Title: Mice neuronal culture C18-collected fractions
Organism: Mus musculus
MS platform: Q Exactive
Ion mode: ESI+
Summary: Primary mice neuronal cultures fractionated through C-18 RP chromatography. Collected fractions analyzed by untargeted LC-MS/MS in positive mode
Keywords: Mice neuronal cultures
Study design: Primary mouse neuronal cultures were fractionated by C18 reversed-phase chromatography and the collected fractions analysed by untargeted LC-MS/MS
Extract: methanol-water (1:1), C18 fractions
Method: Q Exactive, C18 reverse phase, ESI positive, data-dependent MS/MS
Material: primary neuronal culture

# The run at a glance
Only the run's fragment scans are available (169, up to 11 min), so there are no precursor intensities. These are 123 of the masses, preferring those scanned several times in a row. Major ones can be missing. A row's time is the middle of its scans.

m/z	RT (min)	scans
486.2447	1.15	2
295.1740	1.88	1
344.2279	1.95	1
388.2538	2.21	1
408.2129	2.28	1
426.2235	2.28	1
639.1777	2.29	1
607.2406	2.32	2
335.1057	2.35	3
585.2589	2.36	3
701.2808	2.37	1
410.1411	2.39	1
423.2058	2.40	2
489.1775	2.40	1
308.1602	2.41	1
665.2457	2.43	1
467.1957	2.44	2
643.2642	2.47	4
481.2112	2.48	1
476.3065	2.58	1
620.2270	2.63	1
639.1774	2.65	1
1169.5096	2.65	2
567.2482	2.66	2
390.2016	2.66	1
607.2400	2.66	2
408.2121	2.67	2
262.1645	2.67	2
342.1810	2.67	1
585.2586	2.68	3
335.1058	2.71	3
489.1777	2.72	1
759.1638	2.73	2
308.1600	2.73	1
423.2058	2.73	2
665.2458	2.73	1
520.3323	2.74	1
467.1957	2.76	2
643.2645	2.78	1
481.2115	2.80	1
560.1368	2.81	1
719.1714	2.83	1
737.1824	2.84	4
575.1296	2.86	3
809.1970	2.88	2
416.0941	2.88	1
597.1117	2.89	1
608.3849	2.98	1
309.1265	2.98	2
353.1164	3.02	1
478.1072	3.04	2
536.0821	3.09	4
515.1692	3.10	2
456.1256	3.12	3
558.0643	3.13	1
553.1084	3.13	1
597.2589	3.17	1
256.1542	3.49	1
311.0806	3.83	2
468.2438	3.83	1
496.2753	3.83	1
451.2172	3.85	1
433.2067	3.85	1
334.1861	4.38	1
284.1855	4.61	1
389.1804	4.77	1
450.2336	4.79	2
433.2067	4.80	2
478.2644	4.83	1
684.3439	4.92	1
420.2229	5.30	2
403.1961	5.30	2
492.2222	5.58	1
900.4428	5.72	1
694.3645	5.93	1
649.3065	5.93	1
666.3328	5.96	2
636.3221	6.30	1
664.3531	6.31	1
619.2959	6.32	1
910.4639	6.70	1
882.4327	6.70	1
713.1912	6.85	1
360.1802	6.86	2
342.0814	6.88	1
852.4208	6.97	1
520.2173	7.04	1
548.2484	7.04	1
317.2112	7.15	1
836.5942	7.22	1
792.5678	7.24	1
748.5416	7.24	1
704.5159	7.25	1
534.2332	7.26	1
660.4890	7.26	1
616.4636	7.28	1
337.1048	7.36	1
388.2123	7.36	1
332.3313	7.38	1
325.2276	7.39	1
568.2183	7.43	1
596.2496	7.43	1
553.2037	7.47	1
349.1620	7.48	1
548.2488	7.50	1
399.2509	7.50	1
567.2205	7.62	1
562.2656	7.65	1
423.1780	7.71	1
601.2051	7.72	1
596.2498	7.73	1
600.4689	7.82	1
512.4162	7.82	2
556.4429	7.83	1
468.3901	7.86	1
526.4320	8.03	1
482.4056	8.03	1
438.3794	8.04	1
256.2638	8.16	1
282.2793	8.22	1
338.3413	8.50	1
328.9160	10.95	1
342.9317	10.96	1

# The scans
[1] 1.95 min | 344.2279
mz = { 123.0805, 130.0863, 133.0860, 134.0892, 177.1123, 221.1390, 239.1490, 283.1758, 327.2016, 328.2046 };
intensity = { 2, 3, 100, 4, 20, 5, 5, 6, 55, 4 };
Assigned product ions: 327.2016 C14H31O8+, 283.1758 C12H27O7+, 177.1123 C8H17O4+, 133.0860 C6H13O3+. [M+NH4]+ of C14H30O8: heptaethylene glycol, OCCOCCOCCOCCOCCOCCOCCO. Class: Organooxygen compounds.
Candidates for C14H30O8 [M+NH4]+, with the chance of each: heptaethylene glycol, OCCOCCOCCOCCOCCOCCOCCO, p=99%; not listed, p=1%

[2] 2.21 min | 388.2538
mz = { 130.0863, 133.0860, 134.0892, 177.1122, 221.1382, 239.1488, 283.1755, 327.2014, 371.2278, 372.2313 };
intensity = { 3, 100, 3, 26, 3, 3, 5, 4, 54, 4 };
[M+NH4]+ of C16H34O9: Octaethylene glycol, OCCOCCOCCOCCOCCOCCOCCOCCO. Class: Organooxygen compounds.
Candidates for C16H34O9 [M+NH4]+, with the chance of each: Octaethylene glycol, OCCOCCOCCOCCOCCOCCOCCOCCO, p=91%; not listed, p=9%

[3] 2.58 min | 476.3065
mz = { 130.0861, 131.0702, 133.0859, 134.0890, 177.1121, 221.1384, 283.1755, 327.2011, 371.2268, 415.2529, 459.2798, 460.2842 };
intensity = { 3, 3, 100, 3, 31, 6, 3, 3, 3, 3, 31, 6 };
Precursor loses NH3 to 459.2798. Peaks explained: 459.2798 C20H43O11+, 177.1121 C8H17O4+, 133.0859 C6H13O3+. Likely decaethylene glycol, OCCOCCOCCOCCOCCOCCOCCOCCOCCOCCO (C20H42O11, [M+NH4]+). Class: Organooxygen compounds.
Candidates for C20H42O11 [M+NH4]+, with the chance of each: decaethylene glycol, OCCOCCOCCOCCOCCOCCOCCOCCOCCOCCO, p=87%; not listed, p=13%

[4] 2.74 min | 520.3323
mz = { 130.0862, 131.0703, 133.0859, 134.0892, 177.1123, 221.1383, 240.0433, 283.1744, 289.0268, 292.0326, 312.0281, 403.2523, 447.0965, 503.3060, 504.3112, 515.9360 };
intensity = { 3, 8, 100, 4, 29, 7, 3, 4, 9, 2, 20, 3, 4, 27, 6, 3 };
Precursor loses NH3 to 503.3060. Likely undecaethylene glycol, OCCOCCOCCOCCOCCOCCOCCOCCOCCOCCOCCO (C22H46O12, [M+NH4]+). Class: Organooxygen compounds.
Candidates for C22H46O12 [M+NH4]+, with the chance of each: undecaethylene glycol, OCCOCCOCCOCCOCCOCCOCCOCCOCCOCCOCCO, p=83%; not listed, p=17%

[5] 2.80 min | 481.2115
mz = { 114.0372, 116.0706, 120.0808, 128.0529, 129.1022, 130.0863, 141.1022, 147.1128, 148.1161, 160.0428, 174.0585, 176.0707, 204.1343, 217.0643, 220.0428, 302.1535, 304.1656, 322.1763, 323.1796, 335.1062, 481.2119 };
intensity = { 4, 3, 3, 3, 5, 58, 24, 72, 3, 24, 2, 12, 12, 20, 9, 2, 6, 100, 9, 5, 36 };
Assigned product ions: 322.1763 C16H24N3O4+, 176.0707 C10H10NO2+, 160.0428 C6H10NO2S+, 147.1128 C6H15N2O2+, 141.1022 C7H13N2O+, 130.0863 C6H12NO2+. [M+H]+ of C22H32N4O6S; best candidate, uncertain: penicilloyl polylysine, CC1(C)SC(C(NC(=O)Cc2ccccc2)C(=O)NCCCCC(N)C(=O)O)NC1C(=O)O. Class: Carboxylic acids and derivatives.
Candidates for C22H32N4O6S [M+H]+, with the chance of each: penicilloyl polylysine, CC1(C)SC(C(NC(=O)Cc2ccccc2)C(=O)NCCCCC(N)C(=O)O)NC1C(=O)O, p=52%; not listed, p=48%

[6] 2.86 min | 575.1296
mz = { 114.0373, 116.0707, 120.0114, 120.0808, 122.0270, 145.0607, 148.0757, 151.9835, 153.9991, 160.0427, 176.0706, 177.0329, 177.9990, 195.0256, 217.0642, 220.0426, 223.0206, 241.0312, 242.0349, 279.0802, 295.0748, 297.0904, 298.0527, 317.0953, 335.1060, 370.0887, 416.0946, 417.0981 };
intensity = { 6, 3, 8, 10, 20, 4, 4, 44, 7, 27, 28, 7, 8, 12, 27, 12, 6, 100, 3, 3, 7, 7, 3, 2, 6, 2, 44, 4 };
[M+H]+ of C22H30N4O8S3; probably CC1(C)SC(C(NC(=O)Cc2ccccc2)C(=O)NC(CSSCC(N)C(=O)O)C(=O)O)NC1C(=O)O or a near isomer. Class: Carboxylic acids and derivatives.

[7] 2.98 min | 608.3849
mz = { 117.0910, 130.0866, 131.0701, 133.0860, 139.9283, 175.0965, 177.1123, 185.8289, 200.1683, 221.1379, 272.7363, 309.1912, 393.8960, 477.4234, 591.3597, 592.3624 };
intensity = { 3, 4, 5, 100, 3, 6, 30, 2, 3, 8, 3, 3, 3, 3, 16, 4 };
[M+NH4]+ of C26H54O14: HO-PEG13-OH, OCCOCCOCCOCCOCCOCCOCCOCCOCCOCCOCCOCCOCCO. Class: Organooxygen compounds.
Candidates for C26H54O14 [M+NH4]+, with the chance of each: HO-PEG13-OH, OCCOCCOCCOCCOCCOCCOCCOCCOCCOCCOCCOCCOCCO, p=91%; not listed, p=9%

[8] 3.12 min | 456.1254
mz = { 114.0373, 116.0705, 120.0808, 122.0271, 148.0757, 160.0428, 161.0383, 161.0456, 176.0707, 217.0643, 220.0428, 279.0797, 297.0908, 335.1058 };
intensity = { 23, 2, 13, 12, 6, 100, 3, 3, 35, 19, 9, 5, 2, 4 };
Fragment formulas: 176.0707 C10H10NO2+, 160.0428 C6H10NO2S+. [M+H]+ of C19H25N3O6S2; a weak lead is benzylpenicilloyl-cysteine, CC1(C)SC(C(NC(=O)Cc2ccccc2)C(=O)NC(CS)C(=O)O)NC1C(=O)O or something close to it. Class: Carboxylic acids and derivatives.

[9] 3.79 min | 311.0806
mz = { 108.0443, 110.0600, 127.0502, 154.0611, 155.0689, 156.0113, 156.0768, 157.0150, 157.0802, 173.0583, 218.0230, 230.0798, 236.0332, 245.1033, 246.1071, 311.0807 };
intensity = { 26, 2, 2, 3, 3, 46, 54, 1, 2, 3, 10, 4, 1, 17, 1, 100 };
Assigned product ions: 156.0768 C6H10N3O2+, 156.0113 C6H6NO2S+. Putatively Sulfadimethoxine (C12H14N4O4S, [M+H]+): COc1cc(NS(=O)(=O)c2ccc(N)cc2)nc(OC)n1 The spectrum does not separate it from Sulfadoxine (COc1ncnc(NS(=O)(=O)c2ccc(N)cc2)c1OC). Class: Benzenoids / Benzene and substituted derivatives.

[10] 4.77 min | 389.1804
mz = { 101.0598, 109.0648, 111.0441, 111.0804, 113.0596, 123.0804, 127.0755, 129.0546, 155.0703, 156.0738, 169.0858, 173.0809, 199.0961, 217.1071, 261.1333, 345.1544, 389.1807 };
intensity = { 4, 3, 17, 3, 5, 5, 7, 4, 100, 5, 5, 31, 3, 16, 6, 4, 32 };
[M+H]+ of C18H28O9; best candidate, uncertain: 1,4,7,14,17-pentaoxacyclotricosane-8,13,18,23-tetrone, O=C1CCCCC(=O)OCCOC(=O)CCCCC(=O)OCCOCCO1.
Candidates for C18H28O9 [M+H]+, with the chance of each: 1,4,7,14,17-pentaoxacyclotricosane-8,13,18,23-tetrone, O=C1CCCCC(=O)OCCOC(=O)CCCCC(=O)OCCOCCO1, p=63%; not listed, p=37%

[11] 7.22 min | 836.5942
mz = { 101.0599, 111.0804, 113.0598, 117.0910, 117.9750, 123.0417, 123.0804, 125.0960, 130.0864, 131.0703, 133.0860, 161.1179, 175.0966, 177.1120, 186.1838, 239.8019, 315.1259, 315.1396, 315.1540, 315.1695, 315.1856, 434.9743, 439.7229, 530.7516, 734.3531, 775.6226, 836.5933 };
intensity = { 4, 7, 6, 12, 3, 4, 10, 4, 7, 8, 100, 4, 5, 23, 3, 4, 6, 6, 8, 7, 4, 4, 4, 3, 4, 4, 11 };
Fragment formulas: 177.1120 C8H17O4+, 133.0860 C6H13O3+, 117.0910 C6H13O2+. [M+NH4]+ of C40H82O16; a weak lead is CCCCCCCCCCOCCOCCOCCOCCOCCOCCOCCOCCOCCOCCOCCOCCOCCOCCOCCO or something close to it. Class: Organooxygen compounds.

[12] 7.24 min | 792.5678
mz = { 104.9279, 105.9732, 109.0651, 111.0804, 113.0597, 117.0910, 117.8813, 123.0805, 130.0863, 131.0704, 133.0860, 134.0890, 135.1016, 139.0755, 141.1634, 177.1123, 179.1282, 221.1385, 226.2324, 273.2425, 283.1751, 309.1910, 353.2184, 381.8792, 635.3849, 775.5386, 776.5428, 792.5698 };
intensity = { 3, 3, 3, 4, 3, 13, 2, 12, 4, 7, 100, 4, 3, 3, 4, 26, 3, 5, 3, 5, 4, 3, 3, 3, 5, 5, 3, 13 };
[M+NH4]+ of C38H78O15; probably CCCCCCCCCCOCCOCCOCCOCCOCCOCCOCCOCCOCCOCCOCCOCCOCCOCCO or a near isomer. Class: Organooxygen compounds.

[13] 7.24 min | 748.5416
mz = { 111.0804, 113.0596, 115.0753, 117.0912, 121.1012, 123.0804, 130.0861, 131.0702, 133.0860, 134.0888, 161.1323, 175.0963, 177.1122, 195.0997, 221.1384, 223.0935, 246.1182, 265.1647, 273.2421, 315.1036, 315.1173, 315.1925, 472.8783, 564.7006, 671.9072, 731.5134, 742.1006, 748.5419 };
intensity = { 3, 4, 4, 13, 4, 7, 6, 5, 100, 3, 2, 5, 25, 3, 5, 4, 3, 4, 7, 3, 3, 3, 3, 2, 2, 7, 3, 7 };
[M+NH4]+ of C36H74O14; a weak lead is CCCCCCCCCCOCCOCCOCCOCCOCCOCCOCCOCCOCCOCCOCCOCCOCCO or something close to it. Class: Organooxygen compounds.

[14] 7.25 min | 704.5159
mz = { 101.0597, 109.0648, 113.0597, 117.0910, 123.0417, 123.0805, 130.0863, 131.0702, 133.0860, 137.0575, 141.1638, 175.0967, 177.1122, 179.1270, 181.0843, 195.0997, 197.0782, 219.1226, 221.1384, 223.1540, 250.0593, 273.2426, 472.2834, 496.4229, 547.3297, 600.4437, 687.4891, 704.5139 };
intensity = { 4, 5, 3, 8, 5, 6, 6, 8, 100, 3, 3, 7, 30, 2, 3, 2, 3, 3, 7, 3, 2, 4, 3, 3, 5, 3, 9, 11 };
[M+NH4]+ of C34H70O13; a weak lead is CCCCCCCCCCOCCOCCOCCOCCOCCOCCOCCOCCOCCOCCOCCOCCO or something close to it. Class: Organooxygen compounds.

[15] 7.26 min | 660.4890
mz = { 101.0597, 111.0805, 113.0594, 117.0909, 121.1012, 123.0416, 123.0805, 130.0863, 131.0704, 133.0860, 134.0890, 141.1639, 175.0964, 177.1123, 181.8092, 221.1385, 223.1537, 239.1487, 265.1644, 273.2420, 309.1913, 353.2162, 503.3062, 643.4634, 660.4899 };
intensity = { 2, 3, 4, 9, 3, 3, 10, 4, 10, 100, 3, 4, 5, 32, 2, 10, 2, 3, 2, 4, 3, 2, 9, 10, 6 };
Precursor loses NH3 to 643.4634. Assigned product ions: 643.4634 C32H67O12+, 221.1385 C10H21O5+, 177.1123 C8H17O4+, 133.0860 C6H13O3+, 131.0704 C6H11O3+, 123.0805 C8H11O+. [M+NH4]+ of C32H66O12; a weak lead is CCCCCCCCCCOCCOCCOCCOCCOCCOCCOCCOCCOCCOCCOCCO or something close to it. Class: Organooxygen compounds.

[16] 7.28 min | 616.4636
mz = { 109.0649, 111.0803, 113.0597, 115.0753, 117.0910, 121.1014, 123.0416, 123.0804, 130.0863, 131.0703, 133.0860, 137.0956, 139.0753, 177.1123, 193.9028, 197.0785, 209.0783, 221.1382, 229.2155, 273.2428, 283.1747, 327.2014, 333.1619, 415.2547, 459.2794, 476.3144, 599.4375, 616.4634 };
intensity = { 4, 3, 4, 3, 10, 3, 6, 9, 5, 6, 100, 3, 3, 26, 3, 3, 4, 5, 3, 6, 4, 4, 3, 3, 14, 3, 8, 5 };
Fragment formulas: 177.1123 C8H17O4+, 133.0860 C6H13O3+. [M+NH4]+ of C30H62O11; a weak lead is CCCCCCCCCCOCCOCCOCCOCCOCCOCCOCCOCCOCCOCCO or something close to it. Class: Organooxygen compounds.

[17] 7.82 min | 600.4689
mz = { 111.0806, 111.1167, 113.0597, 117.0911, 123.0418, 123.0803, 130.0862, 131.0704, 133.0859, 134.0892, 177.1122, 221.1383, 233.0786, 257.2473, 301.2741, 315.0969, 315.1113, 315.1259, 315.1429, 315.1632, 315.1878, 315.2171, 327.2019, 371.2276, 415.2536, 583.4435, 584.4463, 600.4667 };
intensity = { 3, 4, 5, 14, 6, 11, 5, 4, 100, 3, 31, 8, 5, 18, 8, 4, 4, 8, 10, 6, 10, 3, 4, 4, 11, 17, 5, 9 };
Precursor loses NH3 to 583.4435. [M+NH4]+ of C30H62O10; a weak lead is Polidocanol, CCCCCCCCCCCCOCCOCCOCCOCCOCCOCCOCCOCCOCCO or something close to it. Class: Organooxygen compounds.

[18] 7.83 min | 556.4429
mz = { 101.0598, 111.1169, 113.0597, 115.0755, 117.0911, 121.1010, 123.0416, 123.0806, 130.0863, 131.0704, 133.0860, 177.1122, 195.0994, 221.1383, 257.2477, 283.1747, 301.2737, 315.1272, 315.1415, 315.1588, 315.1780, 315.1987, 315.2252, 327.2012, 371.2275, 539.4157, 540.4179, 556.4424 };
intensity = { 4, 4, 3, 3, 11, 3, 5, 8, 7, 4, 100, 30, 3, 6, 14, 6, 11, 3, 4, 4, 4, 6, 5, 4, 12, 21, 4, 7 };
Precursor loses NH3 to 539.4157. Fragments: 177.1122 C8H17O4+, 133.0860 C6H13O3+. [M+NH4]+ of C28H58O9; a weak lead is Octaethylene glycol monododecyl ether, CCCCCCCCCCCCOCCOCCOCCOCCOCCOCCOCCOCCO or something close to it. Class: Organooxygen compounds.

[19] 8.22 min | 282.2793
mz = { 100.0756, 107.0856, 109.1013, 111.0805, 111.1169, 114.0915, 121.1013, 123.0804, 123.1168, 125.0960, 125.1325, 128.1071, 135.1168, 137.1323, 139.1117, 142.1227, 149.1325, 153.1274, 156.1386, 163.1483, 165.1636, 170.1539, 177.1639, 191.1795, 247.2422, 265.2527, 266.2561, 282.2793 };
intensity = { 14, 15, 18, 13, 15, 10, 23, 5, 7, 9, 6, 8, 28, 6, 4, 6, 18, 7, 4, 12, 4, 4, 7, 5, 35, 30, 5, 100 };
Precursor loses NH3 to 265.2527, H2O + NH3 to 247.2422. Tentatively the lipid FA 18:1 amide (C18H35NO, [M+H]+).

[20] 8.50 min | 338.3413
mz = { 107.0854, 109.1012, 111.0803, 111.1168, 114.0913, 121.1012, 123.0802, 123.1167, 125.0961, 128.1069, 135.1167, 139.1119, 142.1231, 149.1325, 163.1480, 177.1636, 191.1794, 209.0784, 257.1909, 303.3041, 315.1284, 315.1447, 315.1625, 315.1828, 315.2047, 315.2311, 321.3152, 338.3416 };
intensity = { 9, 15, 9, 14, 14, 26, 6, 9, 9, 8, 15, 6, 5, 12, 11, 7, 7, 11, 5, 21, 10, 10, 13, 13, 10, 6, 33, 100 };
Precursor loses NH3 to 321.3152, H2O + NH3 to 303.3041. Tentatively the lipid FA 22:1 amide (C22H43NO, [M+H]+).

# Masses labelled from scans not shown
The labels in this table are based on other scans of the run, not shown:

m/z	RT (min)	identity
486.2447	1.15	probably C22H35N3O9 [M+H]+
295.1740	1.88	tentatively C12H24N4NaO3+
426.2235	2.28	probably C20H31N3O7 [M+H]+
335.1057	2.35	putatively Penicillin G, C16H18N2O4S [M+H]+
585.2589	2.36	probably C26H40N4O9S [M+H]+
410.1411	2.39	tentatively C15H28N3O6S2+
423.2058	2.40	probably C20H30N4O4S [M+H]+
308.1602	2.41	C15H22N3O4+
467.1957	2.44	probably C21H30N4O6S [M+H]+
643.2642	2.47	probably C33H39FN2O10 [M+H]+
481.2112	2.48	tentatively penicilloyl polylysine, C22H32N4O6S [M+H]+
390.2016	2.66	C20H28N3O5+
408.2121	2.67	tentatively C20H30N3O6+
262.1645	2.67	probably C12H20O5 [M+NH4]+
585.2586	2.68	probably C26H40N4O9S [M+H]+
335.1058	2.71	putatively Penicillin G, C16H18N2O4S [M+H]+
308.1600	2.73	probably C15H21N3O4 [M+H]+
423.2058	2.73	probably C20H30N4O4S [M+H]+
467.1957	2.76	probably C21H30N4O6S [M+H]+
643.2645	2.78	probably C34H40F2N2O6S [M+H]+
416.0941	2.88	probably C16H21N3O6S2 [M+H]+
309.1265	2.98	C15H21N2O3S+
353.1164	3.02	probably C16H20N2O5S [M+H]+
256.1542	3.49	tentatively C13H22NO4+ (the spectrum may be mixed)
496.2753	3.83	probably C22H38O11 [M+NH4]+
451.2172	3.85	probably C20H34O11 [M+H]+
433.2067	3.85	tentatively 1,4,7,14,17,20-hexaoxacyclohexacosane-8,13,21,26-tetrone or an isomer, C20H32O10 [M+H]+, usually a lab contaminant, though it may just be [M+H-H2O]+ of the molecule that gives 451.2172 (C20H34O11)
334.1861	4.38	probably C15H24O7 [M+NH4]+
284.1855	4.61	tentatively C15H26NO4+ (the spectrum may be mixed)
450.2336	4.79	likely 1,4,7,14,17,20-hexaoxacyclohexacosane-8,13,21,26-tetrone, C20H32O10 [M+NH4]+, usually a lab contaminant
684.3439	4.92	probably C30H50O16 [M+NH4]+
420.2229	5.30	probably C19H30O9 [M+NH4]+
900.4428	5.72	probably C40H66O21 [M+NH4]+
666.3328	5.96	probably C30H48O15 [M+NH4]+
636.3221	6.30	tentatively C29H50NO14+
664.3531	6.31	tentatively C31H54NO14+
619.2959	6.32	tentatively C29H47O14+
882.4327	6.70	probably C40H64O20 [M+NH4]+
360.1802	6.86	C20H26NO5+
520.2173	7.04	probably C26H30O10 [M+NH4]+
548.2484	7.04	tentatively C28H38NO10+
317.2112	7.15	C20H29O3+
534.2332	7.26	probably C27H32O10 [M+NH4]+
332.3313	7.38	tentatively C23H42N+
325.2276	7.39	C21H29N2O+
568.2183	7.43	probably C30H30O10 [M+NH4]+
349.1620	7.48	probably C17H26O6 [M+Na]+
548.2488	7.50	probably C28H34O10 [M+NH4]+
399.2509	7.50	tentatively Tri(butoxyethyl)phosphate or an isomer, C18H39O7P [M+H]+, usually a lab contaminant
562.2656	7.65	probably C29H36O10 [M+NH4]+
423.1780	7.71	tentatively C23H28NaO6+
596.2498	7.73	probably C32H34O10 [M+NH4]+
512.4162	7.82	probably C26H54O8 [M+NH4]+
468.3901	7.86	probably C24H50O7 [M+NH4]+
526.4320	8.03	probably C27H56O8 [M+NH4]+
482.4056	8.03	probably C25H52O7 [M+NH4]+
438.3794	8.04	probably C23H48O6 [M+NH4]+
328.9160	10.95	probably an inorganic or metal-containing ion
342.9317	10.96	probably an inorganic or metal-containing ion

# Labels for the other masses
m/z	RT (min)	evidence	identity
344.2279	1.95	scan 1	heptaethylene glycol, C14H30O8 [M+NH4]+, usually a lab contaminant
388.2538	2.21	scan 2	Octaethylene glycol, C16H34O9 [M+NH4]+, usually a lab contaminant
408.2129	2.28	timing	probably [M+H-H2O]+ of the molecule that gives 426.2235 (C20H31N3O7)
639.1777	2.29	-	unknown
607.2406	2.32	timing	probably [M+Na]+ of the molecule that gives 585.2589 (C26H40N4O9S)
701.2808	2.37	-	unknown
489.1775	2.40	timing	probably [M+Na]+ of the molecule that gives 467.1957 (C21H30N4O6S)
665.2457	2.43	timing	probably [M+Na]+ of the molecule that gives 643.2642 (C33H39FN2O10)
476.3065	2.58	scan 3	likely decaethylene glycol, C20H42O11 [M+NH4]+, usually a lab contaminant
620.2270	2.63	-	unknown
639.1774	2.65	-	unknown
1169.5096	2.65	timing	probably [2M+H]+ of the molecule that gives 585.2586 (C26H40N4O9S)
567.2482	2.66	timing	probably [M+H-H2O]+ of the molecule that gives 585.2586 (C26H40N4O9S)
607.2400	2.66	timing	probably [M+Na]+ of the molecule that gives 585.2586 (C26H40N4O9S)
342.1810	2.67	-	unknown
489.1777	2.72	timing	probably [M+Na]+ of the molecule that gives 467.1957 (C21H30N4O6S)
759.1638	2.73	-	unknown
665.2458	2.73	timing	probably [M+Na]+ of the molecule that gives 643.2645 (C34H40F2N2O6S)
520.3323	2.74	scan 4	likely undecaethylene glycol, C22H46O12 [M+NH4]+, usually a lab contaminant
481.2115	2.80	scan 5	tentatively penicilloyl polylysine, C22H32N4O6S [M+H]+
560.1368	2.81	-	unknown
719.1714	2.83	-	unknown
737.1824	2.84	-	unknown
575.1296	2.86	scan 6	likely CC1(C)SC(C(NC(=O)Cc2ccccc2)C(=O)NC(CSSCC(N)C(=O)O)C(=O)O)NC1C(=O)O or an isomer, C22H30N4O8S3 [M+H]+
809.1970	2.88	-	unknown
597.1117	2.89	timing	probably [M+Na]+ of the molecule that gives 575.1296 (C22H30N4O8S3)
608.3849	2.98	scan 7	HO-PEG13-OH, C26H54O14 [M+NH4]+, usually a lab contaminant
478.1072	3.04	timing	probably [M+Na]+ of the molecule that gives 456.1256 (tentatively benzylpenicilloyl-cysteine or an isomer)
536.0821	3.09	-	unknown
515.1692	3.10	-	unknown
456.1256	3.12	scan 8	tentatively benzylpenicilloyl-cysteine or an isomer, C19H25N3O6S2 [M+H]+
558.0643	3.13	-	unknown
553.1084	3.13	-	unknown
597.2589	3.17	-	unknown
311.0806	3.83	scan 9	putatively Sulfadimethoxine or an isomer, C12H14N4O4S [M+H]+, often an added standard
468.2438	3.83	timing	probably [M+NH4]+ of the molecule that gives 451.2172 (C20H34O11)
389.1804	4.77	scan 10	tentatively 1,4,7,14,17-pentaoxacyclotricosane-8,13,18,23-tetrone, C18H28O9 [M+H]+, usually a lab contaminant
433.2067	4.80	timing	probably [M+H]+ of the molecule that gives 450.2336 (C20H32O10), usually a lab contaminant
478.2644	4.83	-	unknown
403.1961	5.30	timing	probably [M+H]+ of the molecule that gives 420.2229 (C19H30O9)
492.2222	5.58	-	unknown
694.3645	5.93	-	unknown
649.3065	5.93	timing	probably [M+H]+ of the molecule that gives 666.3328 (C30H48O15)
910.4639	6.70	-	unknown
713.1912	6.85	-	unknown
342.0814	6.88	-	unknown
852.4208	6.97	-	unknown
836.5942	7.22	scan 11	tentatively CCCCCCCCCCOCCOCCOCCOCCOCCOCCOCCOCCOCCOCCOCCOCCOCCOCCOCCO or an isomer, C40H82O16 [M+NH4]+, usually a lab contaminant
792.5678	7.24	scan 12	likely CCCCCCCCCCOCCOCCOCCOCCOCCOCCOCCOCCOCCOCCOCCOCCOCCOCCO or an isomer, C38H78O15 [M+NH4]+, usually a lab contaminant
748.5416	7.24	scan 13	tentatively CCCCCCCCCCOCCOCCOCCOCCOCCOCCOCCOCCOCCOCCOCCOCCOCCO or an isomer, C36H74O14 [M+NH4]+, usually a lab contaminant
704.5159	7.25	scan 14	tentatively CCCCCCCCCCOCCOCCOCCOCCOCCOCCOCCOCCOCCOCCOCCOCCO or an isomer, C34H70O13 [M+NH4]+, usually a lab contaminant
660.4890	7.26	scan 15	tentatively CCCCCCCCCCOCCOCCOCCOCCOCCOCCOCCOCCOCCOCCOCCO or an isomer, C32H66O12 [M+NH4]+, usually a lab contaminant
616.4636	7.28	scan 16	tentatively CCCCCCCCCCOCCOCCOCCOCCOCCOCCOCCOCCOCCOCCO or an isomer, C30H62O11 [M+NH4]+, usually a lab contaminant
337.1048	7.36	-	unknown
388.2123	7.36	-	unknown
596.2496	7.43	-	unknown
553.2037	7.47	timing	probably [M+Na]+ of the molecule that gives 548.2488 (C28H34O10)
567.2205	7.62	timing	probably [M+Na]+ of the molecule that gives 562.2656 (C29H36O10)
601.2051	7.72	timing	probably [M+Na]+ of the molecule that gives 596.2498 (C32H34O10)
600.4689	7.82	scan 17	tentatively Polidocanol or an isomer, C30H62O10 [M+NH4]+, usually a lab contaminant
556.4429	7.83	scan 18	tentatively Octaethylene glycol monododecyl ether or an isomer, C28H58O9 [M+NH4]+, usually a lab contaminant
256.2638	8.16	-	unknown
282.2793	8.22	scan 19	tentatively FA 18:1 amide, C18H35NO [M+H]+, usually a lab contaminant
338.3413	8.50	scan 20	tentatively FA 22:1 amide, C22H43NO [M+H]+, usually a lab contaminant

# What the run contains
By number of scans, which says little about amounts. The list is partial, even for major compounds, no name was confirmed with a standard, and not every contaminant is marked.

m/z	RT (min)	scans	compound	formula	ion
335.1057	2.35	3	putatively Penicillin G	C16H18N2O4S	[M+H]+
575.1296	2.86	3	likely CC1(C)SC(C(NC(=O)Cc2ccccc2)C(=O)NC(CSSCC(N)C(=O)O)C(=O)O)NC1C(=O)O or an isomer	C22H30N4O8S3	[M+H]+
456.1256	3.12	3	tentatively benzylpenicilloyl-cysteine or an isomer	C19H25N3O6S2	[M+H]+
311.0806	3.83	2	putatively Sulfadimethoxine or an isomer, often an added standard	C12H14N4O4S	[M+H]+
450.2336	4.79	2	likely 1,4,7,14,17,20-hexaoxacyclohexacosane-8,13,21,26-tetrone, usually a lab contaminant	C20H32O10	[M+NH4]+
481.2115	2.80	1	tentatively penicilloyl polylysine	C22H32N4O6S	[M+H]+
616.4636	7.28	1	tentatively CCCCCCCCCCOCCOCCOCCOCCOCCOCCOCCOCCOCCOCCO or an isomer, usually a lab contaminant	C30H62O11	[M+NH4]+
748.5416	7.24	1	tentatively CCCCCCCCCCOCCOCCOCCOCCOCCOCCOCCOCCOCCOCCOCCOCCOCCO or an isomer, usually a lab contaminant	C36H74O14	[M+NH4]+
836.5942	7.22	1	tentatively CCCCCCCCCCOCCOCCOCCOCCOCCOCCOCCOCCOCCOCCOCCOCCOCCOCCOCCO or an isomer, usually a lab contaminant	C40H82O16	[M+NH4]+
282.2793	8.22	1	tentatively FA 18:1 amide, usually a lab contaminant	C18H35NO	[M+H]+
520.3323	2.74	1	likely undecaethylene glycol, usually a lab contaminant	C22H46O12	[M+NH4]+
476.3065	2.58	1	likely decaethylene glycol, usually a lab contaminant	C20H42O11	[M+NH4]+
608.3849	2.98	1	HO-PEG13-OH, usually a lab contaminant	C26H54O14	[M+NH4]+
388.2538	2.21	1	Octaethylene glycol, usually a lab contaminant	C16H34O9	[M+NH4]+
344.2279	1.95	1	heptaethylene glycol, usually a lab contaminant	C14H30O8	[M+NH4]+
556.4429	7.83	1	tentatively Octaethylene glycol monododecyl ether or an isomer, usually a lab contaminant	C28H58O9	[M+NH4]+
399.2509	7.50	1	tentatively Tri(butoxyethyl)phosphate or an isomer, usually a lab contaminant	C18H39O7P	[M+H]+
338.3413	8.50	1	tentatively FA 22:1 amide, usually a lab contaminant	C22H43NO	[M+H]+
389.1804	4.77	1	tentatively 1,4,7,14,17-pentaoxacyclotricosane-8,13,18,23-tetrone, usually a lab contaminant	C18H28O9	[M+H]+
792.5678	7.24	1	likely CCCCCCCCCCOCCOCCOCCOCCOCCOCCOCCOCCOCCOCCOCCOCCOCCOCCO or an isomer, usually a lab contaminant	C38H78O15	[M+NH4]+
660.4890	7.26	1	tentatively CCCCCCCCCCOCCOCCOCCOCCOCCOCCOCCOCCOCCOCCOCCO or an isomer, usually a lab contaminant	C32H66O12	[M+NH4]+
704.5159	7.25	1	tentatively CCCCCCCCCCOCCOCCOCCOCCOCCOCCOCCOCCOCCOCCOCCOCCO or an isomer, usually a lab contaminant	C34H70O13	[M+NH4]+
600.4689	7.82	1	tentatively Polidocanol or an isomer, usually a lab contaminant	C30H62O10	[M+NH4]+